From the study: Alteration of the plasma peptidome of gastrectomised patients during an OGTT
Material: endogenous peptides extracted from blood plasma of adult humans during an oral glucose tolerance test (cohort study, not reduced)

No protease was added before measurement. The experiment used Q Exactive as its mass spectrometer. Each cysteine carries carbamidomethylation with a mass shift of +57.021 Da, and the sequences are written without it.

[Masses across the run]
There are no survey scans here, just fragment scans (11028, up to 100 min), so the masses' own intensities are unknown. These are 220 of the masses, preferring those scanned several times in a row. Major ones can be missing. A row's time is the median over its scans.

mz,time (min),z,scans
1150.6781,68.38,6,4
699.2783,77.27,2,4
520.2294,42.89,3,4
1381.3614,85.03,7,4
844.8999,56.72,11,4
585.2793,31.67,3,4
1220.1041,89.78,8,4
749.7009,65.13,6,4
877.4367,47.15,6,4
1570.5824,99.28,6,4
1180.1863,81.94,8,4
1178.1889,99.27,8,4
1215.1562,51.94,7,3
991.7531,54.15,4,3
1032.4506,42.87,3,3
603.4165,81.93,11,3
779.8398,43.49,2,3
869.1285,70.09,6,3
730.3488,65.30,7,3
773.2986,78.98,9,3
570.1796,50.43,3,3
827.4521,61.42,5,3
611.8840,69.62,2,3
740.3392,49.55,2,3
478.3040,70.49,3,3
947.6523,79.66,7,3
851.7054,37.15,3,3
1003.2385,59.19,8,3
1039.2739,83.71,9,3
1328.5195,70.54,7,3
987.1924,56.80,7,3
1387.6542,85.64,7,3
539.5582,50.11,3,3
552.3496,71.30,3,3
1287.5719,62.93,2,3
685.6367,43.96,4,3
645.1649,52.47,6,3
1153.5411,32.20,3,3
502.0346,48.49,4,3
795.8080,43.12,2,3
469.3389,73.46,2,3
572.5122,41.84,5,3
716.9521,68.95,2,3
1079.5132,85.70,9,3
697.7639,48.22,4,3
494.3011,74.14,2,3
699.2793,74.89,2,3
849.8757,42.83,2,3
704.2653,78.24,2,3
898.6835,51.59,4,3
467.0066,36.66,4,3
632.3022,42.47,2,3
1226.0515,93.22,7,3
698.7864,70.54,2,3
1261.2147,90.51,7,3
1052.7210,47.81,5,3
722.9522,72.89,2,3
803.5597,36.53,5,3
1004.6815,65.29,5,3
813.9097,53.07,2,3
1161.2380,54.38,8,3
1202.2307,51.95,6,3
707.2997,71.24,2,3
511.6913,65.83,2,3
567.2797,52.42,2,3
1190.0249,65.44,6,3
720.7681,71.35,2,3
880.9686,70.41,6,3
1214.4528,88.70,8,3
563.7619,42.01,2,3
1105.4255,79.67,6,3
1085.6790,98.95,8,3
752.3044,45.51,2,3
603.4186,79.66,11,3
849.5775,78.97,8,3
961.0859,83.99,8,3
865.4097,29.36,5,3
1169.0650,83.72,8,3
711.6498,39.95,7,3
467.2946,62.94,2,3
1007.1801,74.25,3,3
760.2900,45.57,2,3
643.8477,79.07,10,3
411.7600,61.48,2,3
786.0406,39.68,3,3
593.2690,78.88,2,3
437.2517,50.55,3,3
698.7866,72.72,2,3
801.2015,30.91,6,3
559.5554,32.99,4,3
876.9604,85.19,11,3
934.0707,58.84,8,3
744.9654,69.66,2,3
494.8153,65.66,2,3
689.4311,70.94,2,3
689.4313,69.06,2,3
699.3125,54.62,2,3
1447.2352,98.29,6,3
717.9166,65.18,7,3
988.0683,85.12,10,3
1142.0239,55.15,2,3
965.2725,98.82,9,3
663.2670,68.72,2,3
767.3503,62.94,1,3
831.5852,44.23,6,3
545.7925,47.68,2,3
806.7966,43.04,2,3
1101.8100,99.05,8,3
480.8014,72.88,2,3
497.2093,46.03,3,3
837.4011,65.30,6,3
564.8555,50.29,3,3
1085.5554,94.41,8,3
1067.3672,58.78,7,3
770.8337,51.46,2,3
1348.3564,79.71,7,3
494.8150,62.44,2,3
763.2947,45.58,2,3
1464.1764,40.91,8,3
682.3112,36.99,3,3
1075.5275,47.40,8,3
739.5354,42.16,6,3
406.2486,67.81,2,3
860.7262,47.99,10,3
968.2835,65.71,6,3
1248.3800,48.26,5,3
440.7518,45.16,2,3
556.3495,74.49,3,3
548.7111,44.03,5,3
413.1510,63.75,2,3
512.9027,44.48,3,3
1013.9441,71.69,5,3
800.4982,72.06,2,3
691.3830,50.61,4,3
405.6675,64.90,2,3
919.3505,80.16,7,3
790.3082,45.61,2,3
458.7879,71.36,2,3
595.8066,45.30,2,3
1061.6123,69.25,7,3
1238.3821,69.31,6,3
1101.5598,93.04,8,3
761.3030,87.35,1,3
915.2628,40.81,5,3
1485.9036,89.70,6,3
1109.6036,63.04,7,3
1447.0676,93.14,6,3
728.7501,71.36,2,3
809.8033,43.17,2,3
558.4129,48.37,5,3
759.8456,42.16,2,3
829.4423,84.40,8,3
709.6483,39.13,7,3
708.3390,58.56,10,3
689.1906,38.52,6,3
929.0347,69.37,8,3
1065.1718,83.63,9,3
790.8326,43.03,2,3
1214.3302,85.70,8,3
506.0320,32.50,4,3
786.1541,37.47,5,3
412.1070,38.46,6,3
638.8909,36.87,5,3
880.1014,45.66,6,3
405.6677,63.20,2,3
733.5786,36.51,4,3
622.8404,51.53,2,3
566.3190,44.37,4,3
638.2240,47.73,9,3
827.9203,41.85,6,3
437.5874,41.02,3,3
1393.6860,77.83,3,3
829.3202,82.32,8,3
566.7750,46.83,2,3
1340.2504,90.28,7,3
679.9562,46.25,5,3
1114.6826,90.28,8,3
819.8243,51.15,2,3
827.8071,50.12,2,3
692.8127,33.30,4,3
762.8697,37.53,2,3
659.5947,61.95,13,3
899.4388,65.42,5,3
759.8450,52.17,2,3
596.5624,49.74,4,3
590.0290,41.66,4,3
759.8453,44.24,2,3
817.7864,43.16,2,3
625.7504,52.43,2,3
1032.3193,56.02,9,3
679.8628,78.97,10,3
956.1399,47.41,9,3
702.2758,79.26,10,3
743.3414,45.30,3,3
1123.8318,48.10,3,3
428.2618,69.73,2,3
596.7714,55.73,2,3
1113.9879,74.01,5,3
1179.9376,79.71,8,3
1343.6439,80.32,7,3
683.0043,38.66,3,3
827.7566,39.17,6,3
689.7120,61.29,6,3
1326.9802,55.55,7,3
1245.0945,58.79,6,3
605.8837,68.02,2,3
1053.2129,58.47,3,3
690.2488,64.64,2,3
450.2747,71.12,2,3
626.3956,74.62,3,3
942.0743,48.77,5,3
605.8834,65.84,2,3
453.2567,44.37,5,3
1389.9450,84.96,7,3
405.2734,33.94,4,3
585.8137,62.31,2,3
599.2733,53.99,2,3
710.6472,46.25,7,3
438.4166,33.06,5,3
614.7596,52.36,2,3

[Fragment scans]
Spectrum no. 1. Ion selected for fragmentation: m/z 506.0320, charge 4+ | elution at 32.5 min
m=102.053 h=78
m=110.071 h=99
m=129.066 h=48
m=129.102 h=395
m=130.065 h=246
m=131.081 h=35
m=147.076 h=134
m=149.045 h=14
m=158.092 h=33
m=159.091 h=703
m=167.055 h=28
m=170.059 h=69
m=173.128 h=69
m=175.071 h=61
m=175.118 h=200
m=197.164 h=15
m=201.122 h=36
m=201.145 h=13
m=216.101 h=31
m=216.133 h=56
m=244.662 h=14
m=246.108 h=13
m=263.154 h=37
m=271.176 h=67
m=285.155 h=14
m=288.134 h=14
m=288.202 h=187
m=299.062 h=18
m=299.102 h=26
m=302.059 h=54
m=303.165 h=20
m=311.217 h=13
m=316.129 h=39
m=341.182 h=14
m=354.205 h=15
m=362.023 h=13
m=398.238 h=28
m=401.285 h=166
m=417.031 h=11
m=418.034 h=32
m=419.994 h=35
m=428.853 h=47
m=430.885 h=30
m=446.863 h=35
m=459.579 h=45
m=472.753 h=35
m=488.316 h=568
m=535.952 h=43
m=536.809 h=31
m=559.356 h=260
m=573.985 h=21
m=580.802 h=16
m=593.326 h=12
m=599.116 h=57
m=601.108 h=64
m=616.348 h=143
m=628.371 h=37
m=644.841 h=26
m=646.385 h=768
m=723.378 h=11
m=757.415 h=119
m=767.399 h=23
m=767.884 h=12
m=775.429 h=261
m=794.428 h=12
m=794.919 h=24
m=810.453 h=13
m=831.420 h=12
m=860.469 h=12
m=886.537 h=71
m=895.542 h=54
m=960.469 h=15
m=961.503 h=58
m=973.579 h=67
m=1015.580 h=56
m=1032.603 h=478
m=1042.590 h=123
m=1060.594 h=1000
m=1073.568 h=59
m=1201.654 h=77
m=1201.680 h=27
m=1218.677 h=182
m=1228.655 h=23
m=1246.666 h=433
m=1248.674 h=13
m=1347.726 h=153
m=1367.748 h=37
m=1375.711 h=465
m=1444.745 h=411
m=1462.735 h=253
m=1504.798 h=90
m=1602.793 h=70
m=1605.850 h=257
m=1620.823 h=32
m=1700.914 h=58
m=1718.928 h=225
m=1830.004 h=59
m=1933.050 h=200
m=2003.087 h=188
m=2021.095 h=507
Peak annotations: [(175.118, "y1 +R"), (288.202, "y2 +L"), (401.285, "y3 +L"), (201.145, "y3(2+)"), (488.316, "y4 +S"), (244.662, "y4(2+)"), (559.356, "y5 +A"), (646.385, "y6 +S"), (775.429, "y7 +E"), (961.503, "y8 +W"), (1367.748, "y11 +RIH"), (1504.798, "y12 +H"), (1605.850, "y13 +T"), (535.952, "y13(3+)"), (1718.928, "y14 +I"), (175.071, "b2 +SS"), (303.165, "b3 +K"), (810.453, "b7"), (1060.594, "b9 +IH"), (354.205, "b9(3+)"), (1246.666, "b10 +W"), (1375.711, "b11 +E"), (1462.735, "b12 +S"), (767.399, "b13(2+) +A"), (1620.823, "b14 +S"), (158.092, "y1-17"), (271.176, "y2-17"), (628.371, "y6-18"), (757.415, "y7-18"), (794.428, "y13-18(2+)"), (794.919, "y13-17(2+)"), (1700.914, "y14-18"), (1830.004, "y15-17"), (285.155, "b3-18"), (398.238, "b4-18"), (1042.590, "b9-18"), (1228.655, "b10-18"), (1444.745, "b12-18"), (1602.793, "b14-18"), (147.076, "a2"), (1032.603, "a9"), (1218.677, "a10"), (1347.726, "a11"), (2021.095, "prec"), (173.128, "int SL-28"), (201.122, "int SL"), (216.133, "int SK"), (246.108, "int SAS"), (288.134, "int WE-28"), (316.129, "int WE"), (593.326, "int RIHW"), (102.053, "imm(E)"), (110.071, "imm(H)"), (159.091, "imm(W)")]
Proposed sequence: SSKITHRIHWESASLLR - 99%

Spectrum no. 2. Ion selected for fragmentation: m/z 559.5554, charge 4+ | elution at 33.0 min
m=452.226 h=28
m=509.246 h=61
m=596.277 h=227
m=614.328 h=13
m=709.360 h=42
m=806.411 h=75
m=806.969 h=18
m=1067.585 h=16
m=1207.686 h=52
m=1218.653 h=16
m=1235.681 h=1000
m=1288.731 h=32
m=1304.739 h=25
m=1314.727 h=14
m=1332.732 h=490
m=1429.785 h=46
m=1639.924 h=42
Peak annotations: [(452.226, "y4"), (509.246, "y5 +G"), (596.277, "y6 +S"), (709.360, "y7 +I"), (806.411, "y8 +P"), (614.328, "b5"), (1067.585, "b9"), (1235.681, "b11 +PA"), (1332.732, "b12 +P"), (1429.785, "b13 +P"), (1639.924, "b15 +PI"), (1218.653, "b11-17"), (1314.727, "b12-18"), (1207.686, "a11"), (1304.739, "a12")]
Proposed sequence: KREEAPSLRPAPPPISGGGYR - 90%

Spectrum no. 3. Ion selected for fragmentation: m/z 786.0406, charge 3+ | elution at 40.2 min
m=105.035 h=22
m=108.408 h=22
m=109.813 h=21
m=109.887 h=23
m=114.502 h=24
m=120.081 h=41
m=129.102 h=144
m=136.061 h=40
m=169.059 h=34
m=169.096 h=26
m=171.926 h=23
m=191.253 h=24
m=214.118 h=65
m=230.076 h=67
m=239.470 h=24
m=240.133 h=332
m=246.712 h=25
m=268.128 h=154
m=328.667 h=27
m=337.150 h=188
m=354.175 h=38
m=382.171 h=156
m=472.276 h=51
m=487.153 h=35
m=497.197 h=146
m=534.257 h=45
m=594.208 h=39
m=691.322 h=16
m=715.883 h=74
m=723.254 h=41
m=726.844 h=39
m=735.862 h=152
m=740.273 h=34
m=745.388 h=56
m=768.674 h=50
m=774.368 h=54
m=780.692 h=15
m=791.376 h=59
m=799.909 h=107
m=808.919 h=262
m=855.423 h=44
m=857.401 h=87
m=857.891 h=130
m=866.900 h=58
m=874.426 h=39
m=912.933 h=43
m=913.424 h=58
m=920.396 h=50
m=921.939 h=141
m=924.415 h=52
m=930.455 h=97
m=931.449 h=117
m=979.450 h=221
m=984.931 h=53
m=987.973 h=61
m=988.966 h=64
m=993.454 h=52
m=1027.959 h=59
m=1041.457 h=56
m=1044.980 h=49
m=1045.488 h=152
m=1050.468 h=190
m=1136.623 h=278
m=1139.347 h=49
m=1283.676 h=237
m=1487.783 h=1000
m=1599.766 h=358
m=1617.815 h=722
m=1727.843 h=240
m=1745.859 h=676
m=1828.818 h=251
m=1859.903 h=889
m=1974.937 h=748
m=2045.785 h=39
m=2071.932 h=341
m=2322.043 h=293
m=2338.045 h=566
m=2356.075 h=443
Peak annotations: [(472.276, "y4"), (1136.623, "y10"), (1283.676, "y11 +F"), (715.883, "y12(2+) +F"), (1487.783, "y13 +G"), (808.919, "y14(2+) +E"), (1745.859, "y15 +E"), (1859.903, "y16 +N"), (930.455, "y16(2+)"), (1974.937, "y17 +D"), (987.973, "y17(2+)"), (1044.980, "y18(2+) +N"), (169.059, "b2 +(pyro)-QG"), (268.128, "b3 +V"), (382.171, "b4 +N"), (497.197, "b5 +D"), (740.273, "b7 +NE"), (129.102, "y1-18"), (1599.766, "y14-17"), (799.909, "y14-18(2+)"), (1727.843, "y15-18"), (921.939, "y16-17(2+)"), (979.450, "y17-17(2+)"), (2071.932, "y18-17"), (594.208, "b6-17"), (723.254, "b7-17"), (240.133, "a3"), (354.175, "a4"), (214.118, "int VN"), (230.076, "int ND"), (120.081, "imm(F)")]
Proposed sequence: (pyro)-QGVNDNEEGFFSARGHRPLDK - 99%

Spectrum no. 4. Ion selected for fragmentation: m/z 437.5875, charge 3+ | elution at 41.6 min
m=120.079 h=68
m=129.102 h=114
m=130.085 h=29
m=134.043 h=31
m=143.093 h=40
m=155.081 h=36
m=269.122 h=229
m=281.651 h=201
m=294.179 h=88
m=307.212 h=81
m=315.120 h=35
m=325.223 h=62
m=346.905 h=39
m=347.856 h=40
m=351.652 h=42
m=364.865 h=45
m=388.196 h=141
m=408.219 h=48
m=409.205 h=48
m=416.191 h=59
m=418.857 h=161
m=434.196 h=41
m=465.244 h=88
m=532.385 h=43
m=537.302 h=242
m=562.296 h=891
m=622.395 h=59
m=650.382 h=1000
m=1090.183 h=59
Peak annotations: [(294.179, "y2 +FK"), (408.219, "y3 +N"), (465.244, "y4 +G"), (562.296, "y5 +P"), (281.651, "y5(2+)"), (325.223, "b3 +KPV"), (537.302, "b5 +PD"), (650.382, "b6 +L"), (129.102, "y1-18"), (130.085, "y1-17"), (307.212, "b3-18"), (155.081, "int PG"), (269.122, "int PGN"), (409.205, "int PVPD"), (416.191, "int PGNF"), (120.079, "imm(F)")]
Proposed sequence: KPVPDLVPGNFK - 99%

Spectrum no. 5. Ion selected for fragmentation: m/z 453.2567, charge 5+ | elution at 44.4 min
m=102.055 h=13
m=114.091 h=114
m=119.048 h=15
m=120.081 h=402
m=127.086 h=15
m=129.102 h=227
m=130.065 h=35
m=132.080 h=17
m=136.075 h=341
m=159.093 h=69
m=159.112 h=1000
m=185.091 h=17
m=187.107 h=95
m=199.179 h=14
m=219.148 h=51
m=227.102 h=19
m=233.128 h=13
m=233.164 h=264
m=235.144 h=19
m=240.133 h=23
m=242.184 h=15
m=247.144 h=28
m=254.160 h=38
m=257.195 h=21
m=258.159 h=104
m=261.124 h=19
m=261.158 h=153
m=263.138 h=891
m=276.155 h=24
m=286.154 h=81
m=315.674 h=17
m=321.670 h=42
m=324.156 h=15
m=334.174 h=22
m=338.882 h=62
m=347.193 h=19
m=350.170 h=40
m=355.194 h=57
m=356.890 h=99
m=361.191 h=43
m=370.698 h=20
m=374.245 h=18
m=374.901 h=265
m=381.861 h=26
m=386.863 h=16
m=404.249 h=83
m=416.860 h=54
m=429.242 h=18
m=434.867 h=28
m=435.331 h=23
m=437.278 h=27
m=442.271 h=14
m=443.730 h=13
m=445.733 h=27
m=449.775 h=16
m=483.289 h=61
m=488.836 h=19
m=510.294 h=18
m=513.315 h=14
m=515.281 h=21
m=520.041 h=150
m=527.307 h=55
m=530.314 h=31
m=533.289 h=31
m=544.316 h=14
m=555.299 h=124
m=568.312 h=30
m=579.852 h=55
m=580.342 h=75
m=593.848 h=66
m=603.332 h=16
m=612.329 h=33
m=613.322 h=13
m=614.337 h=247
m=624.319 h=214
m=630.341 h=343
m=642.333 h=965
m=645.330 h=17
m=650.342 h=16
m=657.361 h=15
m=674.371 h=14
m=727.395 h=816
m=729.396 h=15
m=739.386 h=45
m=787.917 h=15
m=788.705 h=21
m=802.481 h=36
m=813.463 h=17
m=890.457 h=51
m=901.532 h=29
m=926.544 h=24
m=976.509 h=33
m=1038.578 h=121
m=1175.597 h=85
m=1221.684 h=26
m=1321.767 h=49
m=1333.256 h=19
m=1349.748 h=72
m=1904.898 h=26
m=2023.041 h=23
Peak annotations: [(276.155, "y2 +KE"), (404.249, "y3 +K"), (533.289, "y4 +E"), (630.341, "y5 +P"), (315.674, "y5(2+)"), (727.395, "y6 +P"), (890.457, "y7 +Y"), (445.733, "y7(2+)"), (1175.597, "y9 +WV"), (787.917, "y13(2+)"), (568.312, "y14(3+) +K"), (1038.578, "y17(2+) +FLI"), (187.107, "b2 +SV"), (334.174, "b3 +F"), (130.065, "y2-17(2+)"), (515.281, "y4-18"), (612.329, "y5-18"), (613.322, "y5-17"), (355.194, "y6-18(2+)"), (159.112, "a2"), (324.156, "int PPE"), (429.242, "int KGDK"), (483.289, "int PEKK"), (513.315, "int KVWV"), (580.342, "int PPEKK"), (102.055, "imm(E)"), (120.081, "imm(F)"), (136.075, "imm(Y)"), (159.093, "imm(W)")]
Proposed sequence: SVFLIKGDKVWVYPPEKKE - 99%

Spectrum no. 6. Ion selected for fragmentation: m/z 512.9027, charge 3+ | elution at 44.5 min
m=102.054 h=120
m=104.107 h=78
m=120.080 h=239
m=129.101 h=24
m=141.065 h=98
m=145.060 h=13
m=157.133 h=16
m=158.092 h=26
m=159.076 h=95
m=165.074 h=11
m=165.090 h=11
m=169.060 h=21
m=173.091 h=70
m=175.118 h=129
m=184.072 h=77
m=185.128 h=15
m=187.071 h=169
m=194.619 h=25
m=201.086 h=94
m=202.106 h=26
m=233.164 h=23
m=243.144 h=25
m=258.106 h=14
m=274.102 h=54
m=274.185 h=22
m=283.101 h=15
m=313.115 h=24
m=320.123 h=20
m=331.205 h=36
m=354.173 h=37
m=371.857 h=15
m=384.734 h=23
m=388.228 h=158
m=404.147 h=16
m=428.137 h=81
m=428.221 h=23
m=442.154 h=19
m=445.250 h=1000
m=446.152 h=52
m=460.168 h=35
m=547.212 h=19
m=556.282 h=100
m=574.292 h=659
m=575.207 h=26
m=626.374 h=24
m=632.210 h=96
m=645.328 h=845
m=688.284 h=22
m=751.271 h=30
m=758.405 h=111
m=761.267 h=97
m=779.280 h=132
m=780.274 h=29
Peak annotations: [(175.118, "y1 +R"), (274.185, "y2 +V"), (331.205, "y3 +G"), (388.228, "y4 +G"), (194.619, "y4(2+)"), (445.250, "y5 +G"), (574.292, "y6 +E"), (645.328, "y7 +A"), (758.405, "y8 +L"), (187.071, "b2 +AD"), (274.102, "b3 +S"), (460.168, "b5 +GE"), (632.210, "b7 +GD"), (779.280, "b8 +F"), (158.092, "y1-17"), (428.221, "y5-17"), (556.282, "y6-18"), (169.060, "b2-18"), (313.115, "b4-18"), (442.154, "b5-18"), (761.267, "b8-18"), (159.076, "a2"), (145.060, "int SG"), (157.133, "int LA-28"), (173.091, "int AE-28"), (185.128, "int LA"), (201.086, "int AE"), (258.106, "int AEG"), (320.123, "int GDF"), (102.054, "imm(E)"), (120.080, "imm(F)")]
Proposed sequence: ADSGEGDFLAEGGGVR - 99%

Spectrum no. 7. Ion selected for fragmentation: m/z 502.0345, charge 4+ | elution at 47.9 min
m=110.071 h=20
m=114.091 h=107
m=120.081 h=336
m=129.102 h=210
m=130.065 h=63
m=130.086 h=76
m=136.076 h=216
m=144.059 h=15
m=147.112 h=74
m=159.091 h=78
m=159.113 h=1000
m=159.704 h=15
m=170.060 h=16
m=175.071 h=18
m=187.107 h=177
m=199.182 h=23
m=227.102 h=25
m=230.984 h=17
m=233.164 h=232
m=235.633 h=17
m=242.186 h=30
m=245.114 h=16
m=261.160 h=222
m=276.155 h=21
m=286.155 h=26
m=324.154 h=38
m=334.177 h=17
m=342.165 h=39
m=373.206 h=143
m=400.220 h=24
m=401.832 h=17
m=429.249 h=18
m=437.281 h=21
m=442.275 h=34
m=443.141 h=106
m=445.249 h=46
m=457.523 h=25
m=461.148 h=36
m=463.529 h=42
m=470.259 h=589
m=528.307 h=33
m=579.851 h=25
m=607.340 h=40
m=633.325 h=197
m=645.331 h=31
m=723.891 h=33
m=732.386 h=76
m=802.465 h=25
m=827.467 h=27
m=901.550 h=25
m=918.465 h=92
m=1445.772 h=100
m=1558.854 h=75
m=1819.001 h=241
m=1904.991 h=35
Against scan 5, this peptide measures about 257.14 Da lighter. Shared peaks include that scan's b2 and b3. Moved by the same mass: scan 5's y3 to 147.112 (y1 here), y4 to 276.155 (y2 here), y5 to 373.206 (y3 here), y6 to 470.259 (y4 here), y7 to 633.325 (y5 here).
Peak annotations: [(147.112, "y1 +K"), (276.155, "y2 +E"), (373.206, "y3 +P"), (470.259, "y4 +P"), (235.633, "y4(2+)"), (633.325, "y5 +Y"), (732.386, "y6 +V"), (918.465, "y7 +W"), (1445.772, "y12"), (1558.854, "y13 +I"), (1819.001, "y15 +FL"), (187.107, "b2 +SV"), (334.177, "b3 +F"), (129.102, "y1-18"), (130.086, "y1-17"), (827.467, "y14-18(2+)"), (429.249, "b4-18"), (159.113, "a2"), (227.102, "int PE"), (233.164, "int FL-28"), (242.186, "int IK"), (261.160, "int FL"), (286.155, "int VW"), (324.154, "int PPE"), (400.220, "int GDKV"), (120.081, "imm(F)"), (136.076, "imm(Y)"), (159.091, "imm(W)")]
Proposed sequence: SVFLIKGDKVWVYPPEK - 99%

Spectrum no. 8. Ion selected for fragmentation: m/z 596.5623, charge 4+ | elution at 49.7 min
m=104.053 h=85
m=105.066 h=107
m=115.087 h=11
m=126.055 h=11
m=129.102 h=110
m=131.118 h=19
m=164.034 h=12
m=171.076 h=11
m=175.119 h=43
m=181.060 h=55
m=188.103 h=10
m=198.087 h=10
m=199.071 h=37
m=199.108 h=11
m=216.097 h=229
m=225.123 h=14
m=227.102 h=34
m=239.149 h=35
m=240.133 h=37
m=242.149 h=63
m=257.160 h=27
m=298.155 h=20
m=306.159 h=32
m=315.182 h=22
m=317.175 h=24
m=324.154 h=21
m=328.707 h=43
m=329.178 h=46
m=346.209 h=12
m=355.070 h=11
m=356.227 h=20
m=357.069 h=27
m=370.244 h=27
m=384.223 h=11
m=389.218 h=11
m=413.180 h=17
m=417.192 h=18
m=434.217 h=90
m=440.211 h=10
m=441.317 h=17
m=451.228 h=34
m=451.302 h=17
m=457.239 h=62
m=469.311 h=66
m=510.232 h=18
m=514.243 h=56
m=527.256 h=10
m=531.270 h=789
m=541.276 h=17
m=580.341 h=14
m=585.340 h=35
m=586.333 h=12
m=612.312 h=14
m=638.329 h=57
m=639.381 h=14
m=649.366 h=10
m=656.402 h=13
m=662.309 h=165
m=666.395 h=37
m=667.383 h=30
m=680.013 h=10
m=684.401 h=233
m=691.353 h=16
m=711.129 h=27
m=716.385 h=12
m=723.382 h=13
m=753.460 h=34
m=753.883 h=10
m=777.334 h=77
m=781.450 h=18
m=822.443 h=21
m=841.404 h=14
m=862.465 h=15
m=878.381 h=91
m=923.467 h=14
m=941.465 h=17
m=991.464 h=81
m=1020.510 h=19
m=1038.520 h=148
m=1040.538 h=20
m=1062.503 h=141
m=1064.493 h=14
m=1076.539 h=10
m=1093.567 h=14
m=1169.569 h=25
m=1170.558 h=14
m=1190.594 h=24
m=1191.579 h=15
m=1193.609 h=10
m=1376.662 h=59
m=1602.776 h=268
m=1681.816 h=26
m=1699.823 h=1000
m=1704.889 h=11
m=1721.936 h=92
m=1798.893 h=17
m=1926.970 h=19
Peak annotations: [(175.119, "y1 +R"), (306.159, "y2 +M"), (434.217, "y3 +Q"), (531.270, "y4 +P"), (662.309, "y5 +M"), (777.334, "y6 +D"), (878.381, "y7 +T"), (991.464, "y8 +L"), (1062.503, "y9 +A"), (1190.594, "y10 +K"), (1376.662, "y11 +W"), (1602.776, "y13 +PE"), (1699.823, "y14 +P"), (1798.893, "y15 +V"), (1926.970, "y16 +K"), (723.382, "y18(3+) +LQ"), (216.097, "b2 +SQ"), (329.178, "b3 +L"), (457.239, "b4 +Q"), (585.340, "b5 +K"), (684.401, "b6 +V"), (781.450, "b7 +P"), (1721.936, "b15"), (417.192, "y3-17"), (514.243, "y4-17"), (1681.816, "y14-18"), (841.404, "y14-18(2+)"), (198.087, "b2-18"), (199.071, "b2-17"), (440.211, "b4-17"), (666.395, "b6-18"), (667.383, "b6-17"), (1704.889, "b15-17"), (188.103, "a2"), (656.402, "a6"), (753.460, "a7"), (199.108, "int PE-28"), (227.102, "int PE"), (242.149, "int QL"), (257.160, "int QK"), (315.182, "int WK"), (324.154, "int PPE"), (356.227, "int QKV"), (370.244, "int LQK"), (413.180, "int PEW"), (469.311, "int LQKV"), (510.232, "int PPEW"), (541.276, "int PEWK"), (612.312, "int PEWKA"), (638.329, "int PPEWK"), (104.053, "imm(M)")]
Proposed sequence: SQLQKVPPEWKALTDMPQMR - 99%

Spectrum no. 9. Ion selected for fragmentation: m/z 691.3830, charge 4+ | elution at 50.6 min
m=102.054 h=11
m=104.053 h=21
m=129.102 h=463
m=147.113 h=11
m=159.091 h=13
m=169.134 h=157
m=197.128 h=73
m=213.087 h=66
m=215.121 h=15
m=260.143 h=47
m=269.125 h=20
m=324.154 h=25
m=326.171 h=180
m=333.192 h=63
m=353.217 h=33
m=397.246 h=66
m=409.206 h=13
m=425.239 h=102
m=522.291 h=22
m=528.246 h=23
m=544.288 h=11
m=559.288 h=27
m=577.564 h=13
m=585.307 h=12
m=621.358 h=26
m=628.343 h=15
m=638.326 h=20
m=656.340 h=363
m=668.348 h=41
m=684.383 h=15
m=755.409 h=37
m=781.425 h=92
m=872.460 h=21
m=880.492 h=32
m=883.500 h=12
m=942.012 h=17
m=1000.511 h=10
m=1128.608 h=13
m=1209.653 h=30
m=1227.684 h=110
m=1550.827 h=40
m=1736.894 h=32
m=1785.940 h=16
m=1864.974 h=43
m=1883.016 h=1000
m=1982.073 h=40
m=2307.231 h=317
Peak annotations: [(147.113, "y1 +K"), (333.192, "y2 +W"), (559.288, "y4 +PE"), (656.340, "y5 +P"), (755.409, "y6 +V"), (883.500, "y7 +K"), (1785.940, "y15"), (1883.016, "y16 +P"), (942.012, "y16(2+)"), (628.343, "y16(3+)"), (1982.073, "y17 +V"), (2307.231, "y20 +PDL"), (260.143, "b2 +MK"), (668.348, "b6"), (781.425, "b7 +L"), (880.492, "b8 +V"), (129.102, "y1-18"), (638.326, "y5-18"), (169.134, "int PV-28"), (197.128, "int PV"), (213.087, "int PD"), (269.125, "int PGN"), (324.154, "int PPE"), (326.171, "int PDL"), (409.206, "int PVPD"), (425.239, "int VPDL"), (522.291, "int PVPDL"), (544.288, "int PGNFK"), (621.358, "int PVPDLV"), (102.054, "imm(E)"), (104.053, "imm(M)"), (159.091, "imm(W)")]
Proposed sequence: MKPVPDLVPGNFKSQLQKVPPEWK - 99%

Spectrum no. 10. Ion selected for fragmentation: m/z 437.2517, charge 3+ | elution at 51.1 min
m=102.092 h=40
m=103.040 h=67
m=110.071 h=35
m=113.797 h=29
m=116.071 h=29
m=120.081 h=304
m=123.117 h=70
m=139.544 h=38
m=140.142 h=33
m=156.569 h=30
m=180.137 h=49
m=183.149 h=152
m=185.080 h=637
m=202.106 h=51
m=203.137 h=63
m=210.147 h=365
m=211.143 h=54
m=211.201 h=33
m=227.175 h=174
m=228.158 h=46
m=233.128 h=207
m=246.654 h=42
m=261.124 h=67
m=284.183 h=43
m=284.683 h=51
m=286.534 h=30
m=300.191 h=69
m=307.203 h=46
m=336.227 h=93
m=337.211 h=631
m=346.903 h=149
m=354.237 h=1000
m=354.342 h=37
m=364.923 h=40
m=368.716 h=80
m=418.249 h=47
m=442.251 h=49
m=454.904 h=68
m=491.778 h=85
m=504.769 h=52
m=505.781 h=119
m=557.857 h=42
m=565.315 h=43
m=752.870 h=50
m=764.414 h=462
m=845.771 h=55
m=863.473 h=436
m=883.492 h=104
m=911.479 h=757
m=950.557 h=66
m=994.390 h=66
Peak annotations: [(203.137, "y2 +AL"), (863.473, "y8"), (300.191, "b3 +VSL"), (120.081, "imm(F)")]
Proposed sequence: VSLFYTVVTPAL - 35%; or VPYPRIHFPLA - 15%
The fragments do not clearly separate these candidates.

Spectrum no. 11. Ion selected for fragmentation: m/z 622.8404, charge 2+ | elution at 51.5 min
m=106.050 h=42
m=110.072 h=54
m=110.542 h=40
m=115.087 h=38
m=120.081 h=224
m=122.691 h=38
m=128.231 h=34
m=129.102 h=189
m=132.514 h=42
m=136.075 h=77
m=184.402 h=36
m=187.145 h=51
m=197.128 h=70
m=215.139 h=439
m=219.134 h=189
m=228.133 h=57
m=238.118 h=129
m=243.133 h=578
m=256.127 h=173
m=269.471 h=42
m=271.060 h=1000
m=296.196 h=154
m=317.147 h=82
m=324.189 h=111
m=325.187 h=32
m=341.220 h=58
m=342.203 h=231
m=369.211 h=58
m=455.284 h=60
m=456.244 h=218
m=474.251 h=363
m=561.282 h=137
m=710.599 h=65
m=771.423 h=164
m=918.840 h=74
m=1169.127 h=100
Peak annotations: [(106.050, "y1 +S"), (219.134, "y2 +L"), (474.251, "y5 +PGT"), (561.282, "y6 +S"), (243.133, "b2 +EI"), (342.203, "b3 +V"), (455.284, "b4 +L"), (771.423, "b7 +TQS"), (456.244, "y5-18"), (324.189, "b3-18"), (215.139, "a2"), (238.118, "int PGT-18"), (256.127, "int PGT"), (317.147, "int TQS"), (369.211, "int PGTL")]
Proposed sequence: EIVLTQSPGTLS - 99%

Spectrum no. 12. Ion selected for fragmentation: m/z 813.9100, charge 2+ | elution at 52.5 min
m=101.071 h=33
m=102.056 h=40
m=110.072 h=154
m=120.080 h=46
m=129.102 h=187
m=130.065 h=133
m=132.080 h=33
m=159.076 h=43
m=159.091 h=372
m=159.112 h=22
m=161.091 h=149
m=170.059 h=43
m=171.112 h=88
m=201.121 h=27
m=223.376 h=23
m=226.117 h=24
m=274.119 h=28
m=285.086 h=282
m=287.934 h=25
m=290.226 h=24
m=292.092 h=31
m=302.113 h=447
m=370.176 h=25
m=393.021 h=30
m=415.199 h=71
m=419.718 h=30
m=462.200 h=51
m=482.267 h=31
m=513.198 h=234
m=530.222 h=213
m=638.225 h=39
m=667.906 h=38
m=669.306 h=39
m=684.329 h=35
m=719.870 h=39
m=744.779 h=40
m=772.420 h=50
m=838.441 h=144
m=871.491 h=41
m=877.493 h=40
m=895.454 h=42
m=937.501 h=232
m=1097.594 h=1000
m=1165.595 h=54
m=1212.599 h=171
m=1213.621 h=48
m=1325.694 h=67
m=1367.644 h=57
Peak annotations: [(161.091, "y2 +AA"), (772.420, "y8"), (871.491, "y9 +V"), (1097.594, "y11 +PE"), (1212.599, "y12 +D"), (1325.694, "y13 +L"), (302.113, "b2 +WD"), (415.199, "b3 +L"), (530.222, "b4 +D"), (1367.644, "b12"), (684.329, "b12(2+)"), (274.119, "a2"), (159.076, "int SA"), (171.112, "int AV"), (482.267, "int PEVR"), (102.056, "imm(E)"), (159.091, "imm(W)")]
Proposed sequence: WDLDPEVRPTSAVAA - 99%

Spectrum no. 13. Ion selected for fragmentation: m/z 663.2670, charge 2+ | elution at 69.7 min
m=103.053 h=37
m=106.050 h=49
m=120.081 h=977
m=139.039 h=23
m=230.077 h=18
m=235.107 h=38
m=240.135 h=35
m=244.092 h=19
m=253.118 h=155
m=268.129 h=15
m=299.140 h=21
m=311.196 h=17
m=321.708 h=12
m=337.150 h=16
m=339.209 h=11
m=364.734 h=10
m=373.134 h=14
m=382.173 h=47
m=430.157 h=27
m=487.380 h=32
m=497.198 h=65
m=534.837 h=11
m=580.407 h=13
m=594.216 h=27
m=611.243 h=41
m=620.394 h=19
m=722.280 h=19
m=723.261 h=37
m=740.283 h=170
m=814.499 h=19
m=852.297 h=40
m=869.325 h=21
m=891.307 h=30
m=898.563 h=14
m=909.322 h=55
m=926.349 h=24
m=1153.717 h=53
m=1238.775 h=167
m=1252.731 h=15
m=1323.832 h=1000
Relative to scan 3, this peptide measures about 1030.58 Da lighter. Shared peaks include that scan's b3, b4, b5 and b7.
Peak annotations: [(106.050, "y1 +S"), (253.118, "y2 +F"), (268.129, "b3 +(pyro)-QGV"), (382.173, "b4 +N"), (497.198, "b5 +D"), (611.243, "b6 +N"), (740.283, "b7 +E"), (869.325, "b8 +E"), (926.349, "b9 +G"), (235.107, "y2-18"), (594.216, "b6-17"), (722.280, "b7-18"), (723.261, "b7-17"), (852.297, "b8-17"), (909.322, "b9-17"), (240.135, "a3"), (230.077, "int ND"), (244.092, "int NE"), (373.134, "int NEE"), (430.157, "int NEEG"), (120.081, "imm(F)")]
Proposed sequence: (pyro)-QGVNDNEEGFFS - 99%

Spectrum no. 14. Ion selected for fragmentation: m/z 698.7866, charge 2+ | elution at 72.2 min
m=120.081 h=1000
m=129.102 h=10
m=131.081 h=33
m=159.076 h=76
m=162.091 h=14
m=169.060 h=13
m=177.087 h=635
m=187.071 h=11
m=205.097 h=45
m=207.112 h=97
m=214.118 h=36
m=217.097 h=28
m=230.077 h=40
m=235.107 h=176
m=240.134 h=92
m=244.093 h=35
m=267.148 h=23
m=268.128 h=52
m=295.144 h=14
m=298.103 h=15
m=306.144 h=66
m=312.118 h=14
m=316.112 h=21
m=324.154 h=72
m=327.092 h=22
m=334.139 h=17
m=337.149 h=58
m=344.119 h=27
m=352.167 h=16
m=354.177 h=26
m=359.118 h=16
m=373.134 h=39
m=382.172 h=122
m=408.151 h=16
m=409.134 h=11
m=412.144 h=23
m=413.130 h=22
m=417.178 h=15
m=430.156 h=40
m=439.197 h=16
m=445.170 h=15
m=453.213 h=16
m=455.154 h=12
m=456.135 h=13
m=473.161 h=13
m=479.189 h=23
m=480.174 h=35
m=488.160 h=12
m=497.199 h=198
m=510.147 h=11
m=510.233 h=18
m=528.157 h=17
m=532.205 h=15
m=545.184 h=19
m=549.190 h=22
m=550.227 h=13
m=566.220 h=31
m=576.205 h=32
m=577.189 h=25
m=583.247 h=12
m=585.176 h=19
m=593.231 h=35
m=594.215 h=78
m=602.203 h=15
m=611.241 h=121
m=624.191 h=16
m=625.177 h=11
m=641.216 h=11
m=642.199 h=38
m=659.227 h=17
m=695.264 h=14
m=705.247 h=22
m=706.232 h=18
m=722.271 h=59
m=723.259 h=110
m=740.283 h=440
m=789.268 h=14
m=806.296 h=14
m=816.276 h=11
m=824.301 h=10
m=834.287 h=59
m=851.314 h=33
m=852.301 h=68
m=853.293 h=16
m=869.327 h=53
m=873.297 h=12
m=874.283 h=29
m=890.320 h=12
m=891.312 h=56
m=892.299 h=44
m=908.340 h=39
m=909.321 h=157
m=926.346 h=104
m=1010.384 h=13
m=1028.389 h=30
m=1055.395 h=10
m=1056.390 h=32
Compared with scan 13, the neutral mass is about 71.04 Da heavier. The peaks in common include that scan's b3, b4, b5, b6, b7, b8 and b9. Moved by the same mass: that scan's y1 to 177.087 (y2 here), y2 to 324.154 (y3 here).
Peak annotations: [(177.087, "y2 +SA"), (324.154, "y3 +F"), (169.060, "b2 +(pyro)-QG"), (268.128, "b3 +V"), (382.172, "b4 +N"), (497.199, "b5 +D"), (611.241, "b6 +N"), (740.283, "b7 +E"), (869.327, "b8 +E"), (926.346, "b9 +G"), (159.076, "y2-18"), (306.144, "y3-18"), (453.213, "y4-18"), (510.233, "y5-18"), (479.189, "b5-18"), (480.174, "b5-17"), (593.231, "b6-18"), (594.215, "b6-17"), (722.271, "b7-18"), (723.259, "b7-17"), (851.314, "b8-18"), (852.301, "b8-17"), (908.340, "b9-18"), (909.321, "b9-17"), (1055.395, "b10-18"), (1056.390, "b10-17"), (240.134, "a3"), (354.177, "a4"), (583.247, "a6"), (187.071, "int EG"), (205.097, "int GF"), (207.112, "int FS-28"), (214.118, "int VN"), (217.097, "int FS-18"), (230.077, "int ND"), (235.107, "int FS"), (244.093, "int NE"), (267.148, "int FF-28"), (295.144, "int FF"), (298.103, "int EEG-18"), (316.112, "int EEG"), (334.139, "int EGF"), (344.119, "int NDN"), (352.167, "int GFF"), (359.118, "int DNE"), (373.134, "int NEE"), (430.156, "int NEEG"), (439.197, "int GFFS"), (473.161, "int NDNE"), (488.160, "int DNEE"), (120.081, "imm(F)")]
Proposed sequence: (pyro)-QGVNDNEEGFFSA - 99%

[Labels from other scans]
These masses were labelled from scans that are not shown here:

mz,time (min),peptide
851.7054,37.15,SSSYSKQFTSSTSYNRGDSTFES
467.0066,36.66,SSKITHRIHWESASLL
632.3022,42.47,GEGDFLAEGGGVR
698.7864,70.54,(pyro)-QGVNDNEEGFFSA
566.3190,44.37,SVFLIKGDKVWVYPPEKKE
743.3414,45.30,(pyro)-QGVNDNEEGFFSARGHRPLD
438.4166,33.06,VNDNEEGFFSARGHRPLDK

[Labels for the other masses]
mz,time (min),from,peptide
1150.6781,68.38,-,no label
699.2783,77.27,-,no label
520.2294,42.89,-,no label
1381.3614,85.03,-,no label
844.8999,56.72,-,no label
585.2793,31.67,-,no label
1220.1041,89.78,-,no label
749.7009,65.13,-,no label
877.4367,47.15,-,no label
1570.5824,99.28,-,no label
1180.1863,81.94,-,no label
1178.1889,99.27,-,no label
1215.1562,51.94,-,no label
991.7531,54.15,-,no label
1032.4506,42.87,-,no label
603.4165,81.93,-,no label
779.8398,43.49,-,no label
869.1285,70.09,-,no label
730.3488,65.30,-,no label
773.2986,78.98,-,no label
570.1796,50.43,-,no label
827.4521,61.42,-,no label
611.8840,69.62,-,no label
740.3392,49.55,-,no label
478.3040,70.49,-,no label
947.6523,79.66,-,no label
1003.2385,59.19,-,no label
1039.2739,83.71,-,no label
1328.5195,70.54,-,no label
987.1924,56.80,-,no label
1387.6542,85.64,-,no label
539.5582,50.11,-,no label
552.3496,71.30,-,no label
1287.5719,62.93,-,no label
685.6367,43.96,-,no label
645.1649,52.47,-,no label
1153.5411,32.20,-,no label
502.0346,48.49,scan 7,SVFLIKGDKVWVYPPEK
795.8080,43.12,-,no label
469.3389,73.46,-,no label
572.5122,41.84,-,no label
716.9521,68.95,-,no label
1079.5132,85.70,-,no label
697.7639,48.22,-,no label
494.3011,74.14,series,"probably an ethoxylated polymer, one of a series with steps of C2H4O"
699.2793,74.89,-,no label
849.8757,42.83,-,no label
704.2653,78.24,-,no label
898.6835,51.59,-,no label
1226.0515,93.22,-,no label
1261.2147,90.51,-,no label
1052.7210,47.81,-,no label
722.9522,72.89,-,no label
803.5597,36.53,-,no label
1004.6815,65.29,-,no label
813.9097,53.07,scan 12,WDLDPEVRPTSAVAA
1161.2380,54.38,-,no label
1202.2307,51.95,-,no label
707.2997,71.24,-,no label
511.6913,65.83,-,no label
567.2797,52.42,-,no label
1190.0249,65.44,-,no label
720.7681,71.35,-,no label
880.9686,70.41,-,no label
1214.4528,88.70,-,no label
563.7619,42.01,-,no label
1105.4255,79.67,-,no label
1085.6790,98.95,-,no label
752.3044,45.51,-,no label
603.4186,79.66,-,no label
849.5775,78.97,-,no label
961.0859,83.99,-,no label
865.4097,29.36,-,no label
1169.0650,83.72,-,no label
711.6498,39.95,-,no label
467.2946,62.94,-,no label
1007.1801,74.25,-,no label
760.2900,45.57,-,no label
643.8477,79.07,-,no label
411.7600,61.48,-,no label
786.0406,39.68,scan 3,(pyro)-QGVNDNEEGFFSARGHRPLDK
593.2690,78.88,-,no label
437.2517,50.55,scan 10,VSLFYTVVTPAL (only a guess)
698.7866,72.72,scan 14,(pyro)-QGVNDNEEGFFSA
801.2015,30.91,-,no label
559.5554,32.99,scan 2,KREEAPSLRPAPPPISGGGYR
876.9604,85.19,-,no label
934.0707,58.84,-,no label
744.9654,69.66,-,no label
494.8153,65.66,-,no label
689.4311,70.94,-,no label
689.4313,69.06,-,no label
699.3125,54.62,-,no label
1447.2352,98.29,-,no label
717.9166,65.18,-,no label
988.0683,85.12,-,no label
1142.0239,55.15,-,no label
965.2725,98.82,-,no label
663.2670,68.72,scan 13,(pyro)-QGVNDNEEGFFS
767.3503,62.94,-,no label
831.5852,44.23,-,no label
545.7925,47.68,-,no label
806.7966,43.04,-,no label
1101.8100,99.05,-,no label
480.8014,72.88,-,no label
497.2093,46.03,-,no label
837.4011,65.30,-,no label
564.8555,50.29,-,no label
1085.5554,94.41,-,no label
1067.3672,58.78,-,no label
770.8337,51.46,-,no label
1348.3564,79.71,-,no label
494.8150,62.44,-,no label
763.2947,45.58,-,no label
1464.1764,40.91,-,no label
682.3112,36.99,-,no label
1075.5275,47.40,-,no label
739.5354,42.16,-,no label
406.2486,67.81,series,"probably an ethoxylated polymer, one of a series with steps of C2H4O"
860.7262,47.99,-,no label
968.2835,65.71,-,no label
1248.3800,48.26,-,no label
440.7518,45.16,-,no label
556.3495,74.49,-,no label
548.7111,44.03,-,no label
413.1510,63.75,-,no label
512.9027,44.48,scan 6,ADSGEGDFLAEGGGVR
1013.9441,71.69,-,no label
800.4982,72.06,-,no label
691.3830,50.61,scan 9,MKPVPDLVPGNFKSQLQKVPPEWK
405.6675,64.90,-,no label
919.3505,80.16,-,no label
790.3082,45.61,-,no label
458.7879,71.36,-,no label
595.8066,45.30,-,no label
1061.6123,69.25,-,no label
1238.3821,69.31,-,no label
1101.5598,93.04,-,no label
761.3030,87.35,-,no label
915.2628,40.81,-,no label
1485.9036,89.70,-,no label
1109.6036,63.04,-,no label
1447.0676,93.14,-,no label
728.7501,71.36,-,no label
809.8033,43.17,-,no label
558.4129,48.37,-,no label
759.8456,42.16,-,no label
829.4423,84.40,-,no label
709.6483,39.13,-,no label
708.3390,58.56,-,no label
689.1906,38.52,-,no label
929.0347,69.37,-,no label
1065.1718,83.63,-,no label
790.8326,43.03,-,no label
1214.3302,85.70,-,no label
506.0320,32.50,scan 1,SSKITHRIHWESASLLR
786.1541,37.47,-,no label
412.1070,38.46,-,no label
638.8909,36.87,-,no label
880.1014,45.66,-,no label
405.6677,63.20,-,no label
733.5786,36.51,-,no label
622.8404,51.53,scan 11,EIVLTQSPGTLS
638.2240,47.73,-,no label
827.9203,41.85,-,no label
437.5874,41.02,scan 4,KPVPDLVPGNFK
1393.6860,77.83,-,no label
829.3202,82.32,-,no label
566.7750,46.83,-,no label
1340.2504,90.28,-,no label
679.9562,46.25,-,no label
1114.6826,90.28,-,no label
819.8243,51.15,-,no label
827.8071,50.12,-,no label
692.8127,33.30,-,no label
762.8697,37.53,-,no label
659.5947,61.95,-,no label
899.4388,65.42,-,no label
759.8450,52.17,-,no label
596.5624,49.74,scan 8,SQLQKVPPEWKALTDMPQMR
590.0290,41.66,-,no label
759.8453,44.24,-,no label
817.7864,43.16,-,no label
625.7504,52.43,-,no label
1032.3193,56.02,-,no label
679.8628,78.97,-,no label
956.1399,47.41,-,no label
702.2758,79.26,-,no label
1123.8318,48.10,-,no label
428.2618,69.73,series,"probably an ethoxylated polymer, one of a series with steps of C2H4O"
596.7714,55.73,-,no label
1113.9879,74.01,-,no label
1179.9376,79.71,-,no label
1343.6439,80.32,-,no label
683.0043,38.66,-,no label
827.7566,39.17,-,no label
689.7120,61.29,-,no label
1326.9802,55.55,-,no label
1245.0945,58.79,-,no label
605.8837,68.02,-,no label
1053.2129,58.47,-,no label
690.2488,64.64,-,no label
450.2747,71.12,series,"probably an ethoxylated polymer, one of a series with steps of C2H4O"
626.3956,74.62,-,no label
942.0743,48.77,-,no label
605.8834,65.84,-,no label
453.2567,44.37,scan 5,SVFLIKGDKVWVYPPEKKE
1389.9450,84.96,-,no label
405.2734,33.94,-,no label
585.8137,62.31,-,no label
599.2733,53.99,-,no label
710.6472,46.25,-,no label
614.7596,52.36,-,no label